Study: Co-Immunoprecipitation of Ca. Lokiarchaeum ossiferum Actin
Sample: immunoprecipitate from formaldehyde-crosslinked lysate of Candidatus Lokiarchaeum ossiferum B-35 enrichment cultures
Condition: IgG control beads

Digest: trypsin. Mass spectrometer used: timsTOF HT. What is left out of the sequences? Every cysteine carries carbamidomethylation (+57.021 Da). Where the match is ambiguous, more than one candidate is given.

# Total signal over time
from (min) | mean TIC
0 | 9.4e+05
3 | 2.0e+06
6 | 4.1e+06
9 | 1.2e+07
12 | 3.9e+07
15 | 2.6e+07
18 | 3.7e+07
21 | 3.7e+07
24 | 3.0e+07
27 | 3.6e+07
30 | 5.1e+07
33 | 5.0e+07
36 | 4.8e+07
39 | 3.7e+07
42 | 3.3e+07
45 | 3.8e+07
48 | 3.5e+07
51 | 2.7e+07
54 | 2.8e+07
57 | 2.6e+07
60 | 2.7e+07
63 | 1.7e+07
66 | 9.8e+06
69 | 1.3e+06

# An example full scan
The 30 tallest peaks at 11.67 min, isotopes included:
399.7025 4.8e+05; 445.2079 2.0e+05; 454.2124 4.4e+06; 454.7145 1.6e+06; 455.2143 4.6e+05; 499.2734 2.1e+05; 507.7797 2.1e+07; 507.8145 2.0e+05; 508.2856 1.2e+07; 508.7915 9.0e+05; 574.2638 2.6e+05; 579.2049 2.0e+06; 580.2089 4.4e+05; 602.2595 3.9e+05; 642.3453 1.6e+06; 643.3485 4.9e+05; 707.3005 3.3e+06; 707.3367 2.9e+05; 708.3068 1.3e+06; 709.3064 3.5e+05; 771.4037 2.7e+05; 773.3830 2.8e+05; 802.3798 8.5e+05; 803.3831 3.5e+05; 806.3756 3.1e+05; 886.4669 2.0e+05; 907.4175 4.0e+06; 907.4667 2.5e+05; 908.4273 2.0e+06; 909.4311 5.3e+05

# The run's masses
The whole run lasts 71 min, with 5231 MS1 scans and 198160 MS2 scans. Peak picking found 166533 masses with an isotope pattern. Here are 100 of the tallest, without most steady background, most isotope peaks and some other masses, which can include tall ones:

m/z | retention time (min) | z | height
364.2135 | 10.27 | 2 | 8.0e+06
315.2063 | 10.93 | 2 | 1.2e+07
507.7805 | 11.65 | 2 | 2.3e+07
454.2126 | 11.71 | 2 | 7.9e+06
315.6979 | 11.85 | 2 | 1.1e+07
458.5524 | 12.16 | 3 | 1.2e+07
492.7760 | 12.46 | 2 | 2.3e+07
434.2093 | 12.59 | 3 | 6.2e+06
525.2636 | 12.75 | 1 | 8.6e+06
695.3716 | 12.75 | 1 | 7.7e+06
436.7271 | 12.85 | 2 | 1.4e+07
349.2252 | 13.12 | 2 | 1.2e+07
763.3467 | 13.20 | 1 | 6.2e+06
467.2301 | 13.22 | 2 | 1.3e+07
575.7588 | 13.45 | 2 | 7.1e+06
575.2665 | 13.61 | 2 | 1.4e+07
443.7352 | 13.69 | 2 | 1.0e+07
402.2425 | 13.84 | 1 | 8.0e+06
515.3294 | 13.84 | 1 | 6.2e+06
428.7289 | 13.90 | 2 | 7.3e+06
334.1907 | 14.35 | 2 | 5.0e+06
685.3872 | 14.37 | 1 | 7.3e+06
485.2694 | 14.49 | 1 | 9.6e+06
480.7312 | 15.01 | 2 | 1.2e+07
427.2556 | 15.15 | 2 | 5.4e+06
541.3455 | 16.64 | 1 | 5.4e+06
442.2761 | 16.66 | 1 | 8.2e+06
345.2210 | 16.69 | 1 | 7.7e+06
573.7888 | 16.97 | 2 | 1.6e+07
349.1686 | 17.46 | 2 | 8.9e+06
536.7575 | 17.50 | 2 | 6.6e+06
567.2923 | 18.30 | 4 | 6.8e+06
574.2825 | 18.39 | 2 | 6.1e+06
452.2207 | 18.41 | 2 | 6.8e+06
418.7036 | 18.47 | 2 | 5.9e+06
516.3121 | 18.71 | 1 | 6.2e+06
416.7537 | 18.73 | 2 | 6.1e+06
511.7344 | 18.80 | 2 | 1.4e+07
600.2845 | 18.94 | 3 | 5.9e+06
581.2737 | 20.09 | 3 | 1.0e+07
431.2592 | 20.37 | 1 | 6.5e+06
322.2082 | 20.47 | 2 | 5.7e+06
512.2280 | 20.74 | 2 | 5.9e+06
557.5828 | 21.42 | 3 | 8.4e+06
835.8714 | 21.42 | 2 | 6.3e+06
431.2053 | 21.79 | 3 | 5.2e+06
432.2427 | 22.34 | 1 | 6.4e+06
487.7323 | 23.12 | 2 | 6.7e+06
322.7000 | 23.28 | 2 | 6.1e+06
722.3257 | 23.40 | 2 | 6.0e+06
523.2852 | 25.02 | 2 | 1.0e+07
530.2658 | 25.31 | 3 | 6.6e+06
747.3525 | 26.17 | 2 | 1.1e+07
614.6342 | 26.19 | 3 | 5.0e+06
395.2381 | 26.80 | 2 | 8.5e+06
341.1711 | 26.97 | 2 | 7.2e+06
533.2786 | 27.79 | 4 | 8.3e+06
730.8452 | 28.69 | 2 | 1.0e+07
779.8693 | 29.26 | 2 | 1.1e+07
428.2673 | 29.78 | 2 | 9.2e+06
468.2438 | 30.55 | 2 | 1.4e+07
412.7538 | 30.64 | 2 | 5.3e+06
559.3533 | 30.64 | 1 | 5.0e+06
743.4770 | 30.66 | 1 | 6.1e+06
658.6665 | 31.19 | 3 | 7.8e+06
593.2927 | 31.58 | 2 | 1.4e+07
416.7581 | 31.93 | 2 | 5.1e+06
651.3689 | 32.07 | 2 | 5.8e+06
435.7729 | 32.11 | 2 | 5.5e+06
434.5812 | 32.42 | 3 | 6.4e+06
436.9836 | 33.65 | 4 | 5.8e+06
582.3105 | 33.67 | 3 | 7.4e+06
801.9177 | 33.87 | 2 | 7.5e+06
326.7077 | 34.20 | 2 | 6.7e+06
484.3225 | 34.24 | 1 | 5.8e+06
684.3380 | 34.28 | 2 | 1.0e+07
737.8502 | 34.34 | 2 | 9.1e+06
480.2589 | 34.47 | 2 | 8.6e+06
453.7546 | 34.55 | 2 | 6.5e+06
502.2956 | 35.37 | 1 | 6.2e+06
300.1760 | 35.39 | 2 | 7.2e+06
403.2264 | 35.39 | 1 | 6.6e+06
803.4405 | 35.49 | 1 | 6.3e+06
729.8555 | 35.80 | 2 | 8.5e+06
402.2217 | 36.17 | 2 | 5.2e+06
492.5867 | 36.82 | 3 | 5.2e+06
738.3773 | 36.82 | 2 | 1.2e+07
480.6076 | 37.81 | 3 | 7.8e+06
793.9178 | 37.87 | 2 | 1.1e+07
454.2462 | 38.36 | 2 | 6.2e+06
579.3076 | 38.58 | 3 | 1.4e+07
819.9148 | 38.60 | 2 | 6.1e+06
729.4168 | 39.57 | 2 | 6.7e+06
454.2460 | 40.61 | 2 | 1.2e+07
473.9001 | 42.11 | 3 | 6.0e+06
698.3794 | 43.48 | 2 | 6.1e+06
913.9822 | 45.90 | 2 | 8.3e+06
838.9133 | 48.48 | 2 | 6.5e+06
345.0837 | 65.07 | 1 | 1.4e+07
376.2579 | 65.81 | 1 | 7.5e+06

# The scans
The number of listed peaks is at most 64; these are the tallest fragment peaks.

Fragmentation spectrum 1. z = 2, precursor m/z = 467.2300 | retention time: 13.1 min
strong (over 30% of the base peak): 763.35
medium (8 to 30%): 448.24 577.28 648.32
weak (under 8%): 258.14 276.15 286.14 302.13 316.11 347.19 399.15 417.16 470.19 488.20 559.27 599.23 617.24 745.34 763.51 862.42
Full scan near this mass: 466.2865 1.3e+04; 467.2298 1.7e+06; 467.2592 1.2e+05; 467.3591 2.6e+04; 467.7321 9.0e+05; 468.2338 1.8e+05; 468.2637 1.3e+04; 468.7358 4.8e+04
Peaks accounted for:
258.14,a3
276.15,y2
286.14,b3
302.13,internal AET
316.11,internal DAE
347.19,y3
417.16,internal DAET
448.24,y4
559.27,y5-18
577.28,y5
648.32,y6
745.34,y7-18
763.35,y7
862.42,y8
Potential peptides:
1) AVDAETAEK	very high
Protein: Immunoglobulin G-binding protein G (spg, P06654, Streptococcus sp.), a common contaminant

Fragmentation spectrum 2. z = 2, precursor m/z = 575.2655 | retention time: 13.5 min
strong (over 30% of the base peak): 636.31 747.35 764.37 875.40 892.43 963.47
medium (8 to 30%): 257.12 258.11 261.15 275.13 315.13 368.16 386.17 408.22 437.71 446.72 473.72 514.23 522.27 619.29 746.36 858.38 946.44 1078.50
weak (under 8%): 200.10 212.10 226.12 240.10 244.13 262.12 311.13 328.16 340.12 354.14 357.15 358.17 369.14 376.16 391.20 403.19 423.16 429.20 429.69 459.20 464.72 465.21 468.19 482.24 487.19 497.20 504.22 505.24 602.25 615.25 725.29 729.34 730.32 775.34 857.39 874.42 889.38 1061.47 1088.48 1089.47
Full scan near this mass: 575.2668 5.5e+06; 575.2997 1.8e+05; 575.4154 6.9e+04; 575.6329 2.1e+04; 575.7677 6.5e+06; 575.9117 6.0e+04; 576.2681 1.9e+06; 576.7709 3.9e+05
Peaks accounted for:
240.10,b3-18
244.13,y2-17
258.11,b3
261.15,y2
315.13,internal DAQ
328.16,internal AQQ
357.15,internal QNN
358.17,a4
368.16,b4-18
369.14,b4-17
376.16,internal NNF
386.17,b4
391.20,y3-17
408.22,y3
446.72,y7^2
473.72,y8-17^2
482.24,y8^2
497.20,b5-17
504.22,internal QNNF
505.24,y4-17
514.23,b5
522.27,y4
619.29,y5-17
636.31,y5
725.29,b7-17
747.35,y6-17
764.37,y6
875.40,y7-17
889.38,b8
892.43,y7
946.44,y8-17
963.47,y8
1061.47,y9-17
1078.50,y9
Potential peptides:
1) ADAQQNNFNK	moderate

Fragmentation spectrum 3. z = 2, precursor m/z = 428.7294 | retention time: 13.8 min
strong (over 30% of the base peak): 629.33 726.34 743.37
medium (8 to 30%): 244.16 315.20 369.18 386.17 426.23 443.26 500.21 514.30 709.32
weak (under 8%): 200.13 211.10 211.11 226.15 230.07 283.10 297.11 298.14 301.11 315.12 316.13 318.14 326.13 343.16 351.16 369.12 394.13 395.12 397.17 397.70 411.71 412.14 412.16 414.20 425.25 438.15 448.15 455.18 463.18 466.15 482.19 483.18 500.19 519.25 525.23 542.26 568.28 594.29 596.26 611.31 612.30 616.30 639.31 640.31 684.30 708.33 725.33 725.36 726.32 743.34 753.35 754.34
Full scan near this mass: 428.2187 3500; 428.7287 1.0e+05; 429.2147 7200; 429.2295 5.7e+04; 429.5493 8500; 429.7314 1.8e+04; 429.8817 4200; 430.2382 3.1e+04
Peaks accounted for:
211.11,b2-17
244.16,y2
301.11,internal NDA
315.20,y3
326.13,b3-17
343.16,b3
386.17,internal DAQA
397.17,b4-17
414.20,b4
425.25,y4-18
426.23,y4-17
443.26,y4
514.30,y5
525.23,b5-17
542.26,b5
596.26,b6-17
611.31,y6-18
612.30,y6-17
629.33,y6
725.36,y7-18
726.34,y7-17
743.37,y7
Potential peptides:
1) LNDAQAPK	very high
Protein: Immunoglobulin G-binding protein A (spa, P38507, Staphylococcus aureus), a common contaminant

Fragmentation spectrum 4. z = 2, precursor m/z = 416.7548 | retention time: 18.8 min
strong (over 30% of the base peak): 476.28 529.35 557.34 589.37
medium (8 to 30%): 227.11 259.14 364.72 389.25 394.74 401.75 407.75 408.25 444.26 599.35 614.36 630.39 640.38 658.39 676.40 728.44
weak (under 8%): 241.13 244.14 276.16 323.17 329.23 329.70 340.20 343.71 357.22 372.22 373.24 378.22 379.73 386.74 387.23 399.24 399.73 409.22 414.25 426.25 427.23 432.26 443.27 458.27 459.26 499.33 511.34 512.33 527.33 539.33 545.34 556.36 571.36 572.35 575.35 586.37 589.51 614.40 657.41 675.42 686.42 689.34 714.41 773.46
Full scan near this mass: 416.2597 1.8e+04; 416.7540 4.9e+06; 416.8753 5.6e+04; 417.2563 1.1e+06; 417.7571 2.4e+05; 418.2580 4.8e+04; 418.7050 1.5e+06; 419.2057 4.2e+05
Peaks accounted for:
227.11,b2-17
244.14,b2
259.14,y2-17
276.16,y2
329.23,a3
329.70,b6^2
340.20,b3-17
357.22,b3
364.72,y6-17^2
372.22,y3-17
373.24,y6^2
389.25,y3
407.75,parent-18^2
408.25,parent-17^2
426.25,b4-18
427.23,b4-17
444.26,b4
458.27,y4-18
459.26,y4-17
476.28,y4
529.35,a5
539.33,b5-18
557.34,b5
571.36,y5-18
572.35,y5-17
589.37,y5
630.39,a6
640.38,b6-18
658.39,b6
728.44,y6-17
Potential peptides:
1) SRISITR	very high

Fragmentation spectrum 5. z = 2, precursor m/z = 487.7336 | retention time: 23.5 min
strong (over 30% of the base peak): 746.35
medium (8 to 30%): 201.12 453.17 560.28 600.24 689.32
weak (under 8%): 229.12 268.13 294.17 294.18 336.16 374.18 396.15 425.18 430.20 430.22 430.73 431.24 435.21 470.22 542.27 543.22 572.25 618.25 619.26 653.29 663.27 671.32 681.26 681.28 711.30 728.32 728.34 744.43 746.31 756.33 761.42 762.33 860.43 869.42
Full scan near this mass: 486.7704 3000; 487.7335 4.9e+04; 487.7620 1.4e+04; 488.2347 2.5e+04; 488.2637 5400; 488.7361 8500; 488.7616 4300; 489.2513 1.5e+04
Peaks accounted for:
201.12,a2
229.12,b2
268.13,b3-18
294.18,y2
336.16,y5-18^2
396.15,internal EEH
430.22,y7^2
431.24,y3
453.17,internal GEEH
542.27,y4-18
543.22,internal EEHF
560.28,y4
653.29,a6
663.27,b6-18
671.32,y5-18
681.28,b6
689.32,y5
728.34,y6-18
746.35,y6
Potential peptides:
1) DLGEEHFK	very high
Protein: Albumin (ALB, P02769, Bos taurus), a common contaminant

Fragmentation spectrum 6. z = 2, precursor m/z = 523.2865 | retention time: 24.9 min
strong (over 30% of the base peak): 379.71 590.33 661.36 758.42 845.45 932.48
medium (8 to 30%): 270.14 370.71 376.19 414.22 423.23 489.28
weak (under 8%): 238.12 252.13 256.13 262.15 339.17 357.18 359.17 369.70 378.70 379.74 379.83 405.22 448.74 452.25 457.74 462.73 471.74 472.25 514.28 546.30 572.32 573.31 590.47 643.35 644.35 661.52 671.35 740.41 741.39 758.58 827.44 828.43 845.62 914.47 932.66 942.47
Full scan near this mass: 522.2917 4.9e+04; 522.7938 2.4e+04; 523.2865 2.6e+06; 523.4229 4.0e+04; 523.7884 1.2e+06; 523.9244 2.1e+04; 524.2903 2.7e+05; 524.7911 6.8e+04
Peaks accounted for:
262.15,y2
270.14,b3-18
357.18,internal SPAT
359.17,y3-17
370.71,y7-18^2
376.19,y3
379.71,y7^2
414.22,y8-18^2
423.23,y8^2
457.74,y9-18^2
472.25,y4-17
489.28,y4
514.28,parent-18^2
572.32,y5-18
590.33,y5
643.35,y6-18
661.36,y6
740.41,y7-18
741.39,y7-17
758.42,y7
827.44,y8-18
828.43,y8-17
845.45,y8
914.47,y9-18
932.48,y9
Potential peptides:
1) LSSPATLNSR	very high
Protein: Trypsin (P00761, Sus scrofa), a common contaminant

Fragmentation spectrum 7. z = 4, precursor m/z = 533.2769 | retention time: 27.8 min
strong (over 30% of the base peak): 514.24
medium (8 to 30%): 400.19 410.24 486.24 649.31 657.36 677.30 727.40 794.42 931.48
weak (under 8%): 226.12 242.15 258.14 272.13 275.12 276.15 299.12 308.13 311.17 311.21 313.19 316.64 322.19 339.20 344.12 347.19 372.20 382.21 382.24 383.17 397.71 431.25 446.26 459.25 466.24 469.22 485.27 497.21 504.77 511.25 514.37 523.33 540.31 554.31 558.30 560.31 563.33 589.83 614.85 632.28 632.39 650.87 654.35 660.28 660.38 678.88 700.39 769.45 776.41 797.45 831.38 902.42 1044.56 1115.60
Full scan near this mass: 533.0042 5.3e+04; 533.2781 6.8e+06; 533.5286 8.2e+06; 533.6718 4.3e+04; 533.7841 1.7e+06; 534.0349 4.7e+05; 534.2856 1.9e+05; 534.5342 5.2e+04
Peaks accounted for:
258.14,y2-18
272.13,b2
276.15,y2
311.17,internal PNV
313.19,internal GAIA
339.20,internal PGAI
347.19,y3
372.20,a3
382.21,internal PNVA
383.17,b3-17
397.71,y7^2
400.19,b3
410.24,internal PGAIA
446.26,y4
459.25,internal AIHH
466.24,y8^2
485.27,y14^3
486.24,a4
497.21,b4-17
511.25,internal PNVAE
514.24,b4
523.33,internal PGAIAI
558.30,y10^2
560.31,y5
614.85,y11^2
649.31,a5
657.36,y6
660.28,b5-17
677.30,b5
678.88,y13^2
727.40,y14^2
776.41,y7-18
794.42,y7
831.38,b7
902.42,b8
931.48,y8
1044.56,y9
1115.60,y10
Potential peptides:
1) RDQNYPGAIAIHHPNVAEK	very high
Protein: Protease 1 (P15636, Achromobacter lyticus), a common contaminant

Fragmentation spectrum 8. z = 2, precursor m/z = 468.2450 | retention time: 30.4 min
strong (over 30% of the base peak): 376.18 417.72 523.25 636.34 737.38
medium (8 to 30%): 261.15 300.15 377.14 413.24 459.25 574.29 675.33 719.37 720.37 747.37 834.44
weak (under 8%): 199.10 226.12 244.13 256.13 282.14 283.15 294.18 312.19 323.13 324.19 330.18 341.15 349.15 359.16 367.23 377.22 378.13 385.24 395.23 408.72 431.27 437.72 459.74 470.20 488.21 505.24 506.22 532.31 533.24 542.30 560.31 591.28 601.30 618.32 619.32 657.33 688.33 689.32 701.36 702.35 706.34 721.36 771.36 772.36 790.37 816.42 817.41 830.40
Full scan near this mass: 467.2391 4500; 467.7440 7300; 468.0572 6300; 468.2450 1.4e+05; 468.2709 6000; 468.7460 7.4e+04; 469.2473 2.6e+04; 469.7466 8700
Peaks accounted for:
408.72,y7-18^2
417.72,y7^2
574.29,b5
721.36,y6
771.36,b7-18
816.42,y7-18
817.41,y7-17
834.44,y7
Potential peptides:
1) TIFDPSQK	high
Protein: Tetratricopeptide repeat protein (NEF87_001930, A0ABY6HQ48)

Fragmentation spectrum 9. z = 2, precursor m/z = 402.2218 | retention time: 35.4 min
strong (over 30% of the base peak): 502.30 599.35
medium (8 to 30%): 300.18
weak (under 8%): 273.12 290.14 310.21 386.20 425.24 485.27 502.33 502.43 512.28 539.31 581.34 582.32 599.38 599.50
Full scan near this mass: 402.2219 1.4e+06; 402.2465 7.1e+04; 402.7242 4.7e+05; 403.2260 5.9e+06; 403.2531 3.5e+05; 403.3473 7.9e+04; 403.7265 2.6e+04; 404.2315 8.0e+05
Peaks accounted for:
300.18,y6^2
485.27,y5-17
502.30,y5
582.32,y6-17
599.35,y6
Potential peptides:
1) FGPAGINK	moderate
Protein: Uncharacterized protein (NEF87_000185, A0ABY6HK56), if the peptide is right

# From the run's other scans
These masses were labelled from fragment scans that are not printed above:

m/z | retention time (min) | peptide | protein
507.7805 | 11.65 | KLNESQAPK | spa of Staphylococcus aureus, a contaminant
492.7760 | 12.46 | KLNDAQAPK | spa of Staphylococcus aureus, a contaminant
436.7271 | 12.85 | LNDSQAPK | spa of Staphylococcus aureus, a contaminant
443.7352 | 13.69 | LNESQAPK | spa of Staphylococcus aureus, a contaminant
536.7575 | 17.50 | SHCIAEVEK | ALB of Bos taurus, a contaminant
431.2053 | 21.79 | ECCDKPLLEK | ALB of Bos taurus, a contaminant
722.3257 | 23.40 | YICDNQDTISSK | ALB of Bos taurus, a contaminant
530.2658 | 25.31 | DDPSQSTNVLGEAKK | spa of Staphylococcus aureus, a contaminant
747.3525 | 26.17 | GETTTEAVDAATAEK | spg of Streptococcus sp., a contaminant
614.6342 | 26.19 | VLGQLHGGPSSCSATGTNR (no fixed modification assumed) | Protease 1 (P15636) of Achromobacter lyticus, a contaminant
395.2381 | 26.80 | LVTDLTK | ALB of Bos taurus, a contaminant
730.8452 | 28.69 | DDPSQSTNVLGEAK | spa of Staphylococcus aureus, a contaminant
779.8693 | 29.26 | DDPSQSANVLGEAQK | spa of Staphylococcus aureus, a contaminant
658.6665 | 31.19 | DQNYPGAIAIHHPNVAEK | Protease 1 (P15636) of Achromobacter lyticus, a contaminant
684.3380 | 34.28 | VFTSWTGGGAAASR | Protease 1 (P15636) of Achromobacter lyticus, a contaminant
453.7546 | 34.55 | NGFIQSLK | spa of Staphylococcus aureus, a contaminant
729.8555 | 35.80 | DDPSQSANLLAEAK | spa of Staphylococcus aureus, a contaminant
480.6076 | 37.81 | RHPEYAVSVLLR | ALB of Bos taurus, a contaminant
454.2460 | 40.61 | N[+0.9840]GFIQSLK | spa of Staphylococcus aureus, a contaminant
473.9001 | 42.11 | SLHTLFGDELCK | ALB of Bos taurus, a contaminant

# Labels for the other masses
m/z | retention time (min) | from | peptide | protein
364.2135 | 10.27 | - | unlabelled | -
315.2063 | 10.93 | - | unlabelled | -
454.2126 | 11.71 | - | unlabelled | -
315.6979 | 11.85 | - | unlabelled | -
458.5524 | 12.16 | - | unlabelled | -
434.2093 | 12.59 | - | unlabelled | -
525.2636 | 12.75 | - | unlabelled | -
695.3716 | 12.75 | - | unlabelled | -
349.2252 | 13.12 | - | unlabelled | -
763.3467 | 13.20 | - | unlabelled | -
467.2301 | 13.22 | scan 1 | AVDAETAEK | spg of Streptococcus sp., a contaminant
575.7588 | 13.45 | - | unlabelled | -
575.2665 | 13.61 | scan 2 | ADAQQNNFNK (uncertain) | -
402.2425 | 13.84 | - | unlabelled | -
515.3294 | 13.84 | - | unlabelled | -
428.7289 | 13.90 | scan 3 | LNDAQAPK | spa of Staphylococcus aureus, a contaminant
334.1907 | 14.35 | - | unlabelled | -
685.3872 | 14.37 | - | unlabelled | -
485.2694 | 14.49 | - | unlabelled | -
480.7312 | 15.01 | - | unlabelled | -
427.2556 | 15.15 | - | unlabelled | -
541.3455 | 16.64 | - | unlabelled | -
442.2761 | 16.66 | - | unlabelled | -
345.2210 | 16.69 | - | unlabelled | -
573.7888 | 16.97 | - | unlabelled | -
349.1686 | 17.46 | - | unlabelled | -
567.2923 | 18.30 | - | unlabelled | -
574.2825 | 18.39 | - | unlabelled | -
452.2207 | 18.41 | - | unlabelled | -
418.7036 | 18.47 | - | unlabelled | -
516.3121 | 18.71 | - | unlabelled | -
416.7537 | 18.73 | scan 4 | SRISITR | -
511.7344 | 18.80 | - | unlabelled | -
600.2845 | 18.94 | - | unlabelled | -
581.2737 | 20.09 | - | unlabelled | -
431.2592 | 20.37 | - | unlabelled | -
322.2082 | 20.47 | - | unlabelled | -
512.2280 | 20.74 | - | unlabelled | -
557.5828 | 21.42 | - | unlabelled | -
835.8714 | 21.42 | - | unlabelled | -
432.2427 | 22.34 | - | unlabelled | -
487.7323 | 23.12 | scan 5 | DLGEEHFK | ALB of Bos taurus, a contaminant
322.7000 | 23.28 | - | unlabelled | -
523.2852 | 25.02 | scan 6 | LSSPATLNSR | Trypsin (P00761) of Sus scrofa, a contaminant
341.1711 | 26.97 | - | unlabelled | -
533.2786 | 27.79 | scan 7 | RDQNYPGAIAIHHPNVAEK | Protease 1 (P15636) of Achromobacter lyticus, a contaminant
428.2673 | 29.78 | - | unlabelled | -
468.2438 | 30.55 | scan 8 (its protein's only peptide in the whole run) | TIFDPSQK | Tetratricopeptide repeat protein (A0ABY6HQ48) (rests on one peptide)
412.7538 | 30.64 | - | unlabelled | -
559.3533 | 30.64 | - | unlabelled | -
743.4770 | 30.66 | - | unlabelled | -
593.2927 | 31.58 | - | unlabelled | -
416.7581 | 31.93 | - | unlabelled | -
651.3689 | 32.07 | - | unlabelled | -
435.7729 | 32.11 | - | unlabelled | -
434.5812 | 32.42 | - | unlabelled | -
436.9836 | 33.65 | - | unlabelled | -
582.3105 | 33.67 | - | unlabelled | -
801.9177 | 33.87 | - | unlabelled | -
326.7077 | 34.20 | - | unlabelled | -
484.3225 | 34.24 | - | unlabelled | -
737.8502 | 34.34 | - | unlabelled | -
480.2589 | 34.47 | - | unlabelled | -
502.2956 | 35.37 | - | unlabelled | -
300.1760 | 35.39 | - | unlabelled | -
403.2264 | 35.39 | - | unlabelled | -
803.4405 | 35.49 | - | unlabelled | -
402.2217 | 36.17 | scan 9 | FGPAGINK (uncertain) | Uncharacterized protein (A0ABY6HK56), if the peptide is right
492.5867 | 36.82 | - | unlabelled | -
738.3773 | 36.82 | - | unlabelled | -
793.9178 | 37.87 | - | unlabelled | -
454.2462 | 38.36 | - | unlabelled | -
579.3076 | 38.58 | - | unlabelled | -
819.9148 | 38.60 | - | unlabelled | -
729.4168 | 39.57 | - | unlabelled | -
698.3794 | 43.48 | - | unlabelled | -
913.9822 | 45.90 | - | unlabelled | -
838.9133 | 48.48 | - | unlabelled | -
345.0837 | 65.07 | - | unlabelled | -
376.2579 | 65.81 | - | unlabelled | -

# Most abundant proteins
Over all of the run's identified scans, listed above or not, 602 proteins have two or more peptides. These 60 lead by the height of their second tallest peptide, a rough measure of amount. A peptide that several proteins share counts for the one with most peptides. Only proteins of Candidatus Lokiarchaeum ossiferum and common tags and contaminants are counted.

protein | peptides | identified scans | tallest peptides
Immunoglobulin G-binding protein A (spa, P38507, Staphylococcus aureus), a common contaminant | 147 | 1549 | 2.3e+07 2.3e+07 1.4e+07
Immunoglobulin G-binding protein G (spg, P06654, Streptococcus sp.), a common contaminant | 61 | 797 | 1.3e+07 1.1e+07 4.1e+06
Protease 1 (P15636, Achromobacter lyticus), a common contaminant | 138 | 1609 | 1.0e+07 8.3e+06 7.8e+06
Albumin (ALB, P02769, Bos taurus), a common contaminant | 106 | 1280 | 8.5e+06 7.8e+06 7.8e+06
Trypsin (P00761, Sus scrofa), a common contaminant | 40 | 447 | 1.0e+07 4.9e+06 4.4e+06
Glutamate dehydrogenase (NEF87_004432, A0ABY6HZ48) | 65 | 341 | 2.7e+06 2.3e+06 2.3e+06
Hemoglobin subunit beta (HBB, P02070, Bos taurus), a common contaminant | 14 | 73 | 1.0e+06 7.8e+05 4.6e+05
Keratin, type I cytoskeletal 10 (KRT10, P13645, Homo sapiens), a common contaminant | 36 | 125 | 1.2e+06 7.5e+05 6.8e+05
Hemoglobin subunit alpha (HBA, P01966, Bos taurus), a common contaminant | 9 | 34 | 8.4e+05 7.3e+05 4.0e+05
Keratin, type II cytoskeletal 1 (KRT1, P04264, Homo sapiens), a common contaminant | 49 | 180 | 7.1e+05 7.0e+05 5.8e+05
Keratin, type II cytoskeletal 2 epidermal (KRT2, P35908, Homo sapiens), a common contaminant | 56 | 146 | 1.2e+06 5.2e+05 4.2e+05
Actin, cytoplasmic 2 (NEF87_003313, A0ABY6HUK8) | 25 | 105 | 7.0e+05 4.7e+05 3.4e+05
Transthyretin (TTR, O46375, Bos taurus), a common contaminant | 10 | 26 | 3.3e+05 2.9e+05 2.1e+05
Dihydromethanophenazine:CoB--CoM heterodisulfide reductase subunit D (NEF87_004857, A0ABY6HYH4) | 40 | 115 | 4.2e+05 2.6e+05 1.9e+05
Keratin, type I cytoskeletal 9 (KRT9, P35527, Homo sapiens), a common contaminant | 32 | 98 | 3.0e+05 2.6e+05 2.5e+05
SCP2 domain-containing protein (NEF87_001315, A0ABY6HND2) | 8 | 39 | 3.1e+05 2.5e+05 2.3e+05
Transglutaminase-like domain-containing protein (NEF87_004650, A0ABY6HY62) | 2 | 5 | 2.4e+05 2.3e+05
Glyoxylate reductase (NEF87_002044, A0ABY6HQJ2) | 24 | 63 | 2.8e+05 2.2e+05 1.8e+05
Enolase (eno, A0ABY6HQ76) | 23 | 49 | 4.5e+05 2.2e+05 8.0e+04
Uncharacterized protein (NEF87_000420, A0ABY6HL61) | 8 | 25 | 2.4e+05 2.0e+05 1.5e+05
Elongation factor 1-alpha (tuf, A0ABY6HQ50) | 28 | 76 | 2.3e+05 1.9e+05 1.1e+05
ATP citrate synthase (NEF87_000073, A0ABY6HKG4) | 16 | 48 | 2.2e+05 1.9e+05 1.5e+05
3-ketoacyl-CoA thiolase (NEF87_001314, A0ABY6HRC0) | 27 | 89 | 2.0e+05 1.8e+05 1.6e+05
NAD(P)H-quinone oxidoreductase subunit I, chloroplastic (NEF87_001209, A0ABY6HR14) | 37 | 93 | 1.7e+05 1.5e+05 1.3e+05
2-aminoethylphosphonate--pyruvate transaminase (NEF87_002045, A0ABY6HQH5) | 22 | 45 | 1.7e+05 1.5e+05 1.1e+05
NADH-quinone oxidoreductase subunit NuoE (NEF87_001207, A0ABY6HPU9) | 7 | 22 | 1.6e+05 1.5e+05 1.4e+05
Complement C3 (C3, Q2UVX4, Bos taurus), a common contaminant | 64 | 118 | 2.3e+05 1.4e+05 1.3e+05
Small ribosomal subunit protein uS10 (rps10, A0ABY6HK25) | 12 | 34 | 5.3e+05 1.3e+05 9.0e+04
ATP citrate synthase (NEF87_000072, A0ABY6HJT3) | 39 | 90 | 1.4e+05 1.2e+05 1.1e+05
Tubulin-like protein CetZ (NEF87_000710, A0ABY6HLN7) | 17 | 44 | 1.2e+05 1.2e+05 1.1e+05
Isocitrate dehydrogenase (NADP(+)) (NEF87_000071, A0ABY6HMJ4) | 31 | 42 | 4.1e+05 1.2e+05 3.3e+04
3-ketoacyl-CoA thiolase (NEF87_001581, A0ABY6HP46) | 31 | 97 | 1.4e+05 1.1e+05 1.1e+05
Crotonobetainyl-CoA reductase (NEF87_003131, A0ABY6HW85) | 39 | 83 | 1.1e+05 1.1e+05 8.6e+04
Acetate--CoA ligase [ADP-forming] I (NEF87_001703, A0ABY6HPG9) | 36 | 64 | 1.4e+05 1.1e+05 1.1e+05
FAD-binding PCMH-type domain-containing protein (NEF87_004856, A0ABY6I174) | 28 | 66 | 3.4e+05 1.0e+05 7.9e+04
Chromosome partition protein Smc (NEF87_004941, A0ABY6HYP9) | 26 | 50 | 1.1e+05 1.0e+05 9.3e+04
Metallo-beta-lactamase domain-containing protein (NEF87_001675, A0ABY6HPD5) | 17 | 36 | 1.0e+05 1.0e+05 6.9e+04
H(2):CoB-CoM heterodisulfide,ferredoxin reductase subunit C (NEF87_001641, A0ABY6HPB4) | 10 | 29 | 1.2e+05 1.0e+05 7.2e+04
Exosome complex component Rrp42 (NEF87_002549, A0ABY6HUP0) | 11 | 23 | 1.5e+05 1.0e+05 9.9e+04
Dihydrolipoyl dehydrogenase (NEF87_001197, A0ABY6HN38) | 23 | 42 | 4.7e+05 9.9e+04 6.7e+04
Phosphoglucomutase/phosphomannomutase (NEF87_004030, A0ABY6HW59) | 16 | 22 | 2.1e+05 9.9e+04 5.2e+04
L-erythro-3,5-diaminohexanoate dehydrogenase N-terminal domain-containing protein (NEF87_002591, A0ABY6HUP6) | 19 | 33 | 1.1e+05 9.8e+04 6.0e+04
Potassium-transporting ATPase ATP-binding subunit (NEF87_001576, A0ABY6HPD0) | 37 | 75 | 1.0e+05 9.0e+04 5.9e+04
DRTGG domain-containing protein (NEF87_001704, A0ABY6HSH7) | 19 | 48 | 1.1e+05 8.0e+04 6.6e+04
Ribonuclease PH (NEF87_002550, A0ABY6HS78) | 16 | 27 | 3.2e+05 8.0e+04 6.5e+04
Formate dehydrogenase subunit beta (NEF87_000179, A0ABY6HMU2) | 22 | 45 | 8.0e+04 7.9e+04 6.3e+04
4Fe-4S ferredoxin-type domain-containing protein (NEF87_001208, A0ABY6HN34) | 28 | 55 | 1.2e+06 7.7e+04 6.6e+04
Ketoisovalerate oxidoreductase subunit VorA (NEF87_002289, A0ABY6HU73) | 19 | 45 | 8.1e+04 7.7e+04 6.3e+04
CSD domain-containing protein (NEF87_000278, A0ABY6HNC1) | 4 | 8 | 1.3e+05 7.7e+04 2.7e+04
Alpha-2-macroglobulin (A2M, Q7SIH1, Bos taurus), a common contaminant | 28 | 49 | 2.1e+05 7.6e+04 4.2e+04
Keratin, type II cytoskeletal 5 (KRT5, P13647, Homo sapiens), a common contaminant | 17 | 26 | 9.0e+04 7.6e+04 6.2e+04
pyruvate synthase (NEF87_002291, A0ABY6HTW7) | 13 | 23 | 1.1e+05 7.6e+04 6.0e+04
Solute-binding protein family 5 domain-containing protein (NEF87_000722, A0ABY6HPX9) | 6 | 15 | 8.6e+04 7.5e+04 4.9e+04
F420-non-reducing hydrogenase vhc subunit A (NEF87_001639, A0ABY6HPB6) | 27 | 40 | 2.6e+05 7.4e+04 4.6e+04
dTDP-4-dehydrorhamnose 3,5-epimerase (NEF87_004329, A0ABY6I012) | 10 | 26 | 8.6e+04 7.4e+04 5.3e+04
Crotonobetainyl-CoA reductase (NEF87_001191, A0ABY6HN16) | 27 | 40 | 1.2e+05 7.2e+04 6.7e+04
Elongation factor 2 (NEF87_001175, A0ABY6HN09) | 37 | 55 | 5.8e+05 7.1e+04 4.4e+04
Tubulin-like protein CetZ (NEF87_000709, A0ABY6HLN9) | 24 | 45 | 1.8e+05 7.1e+04 6.1e+04
Pyruvate synthase subunit PorA (NEF87_002874, A0ABY6HVV1) | 17 | 27 | 3.2e+06 6.9e+04 6.9e+04
GTPase (NEF87_004676, A0ABY6I0P9) | 22 | 39 | 1.1e+05 6.5e+04 6.0e+04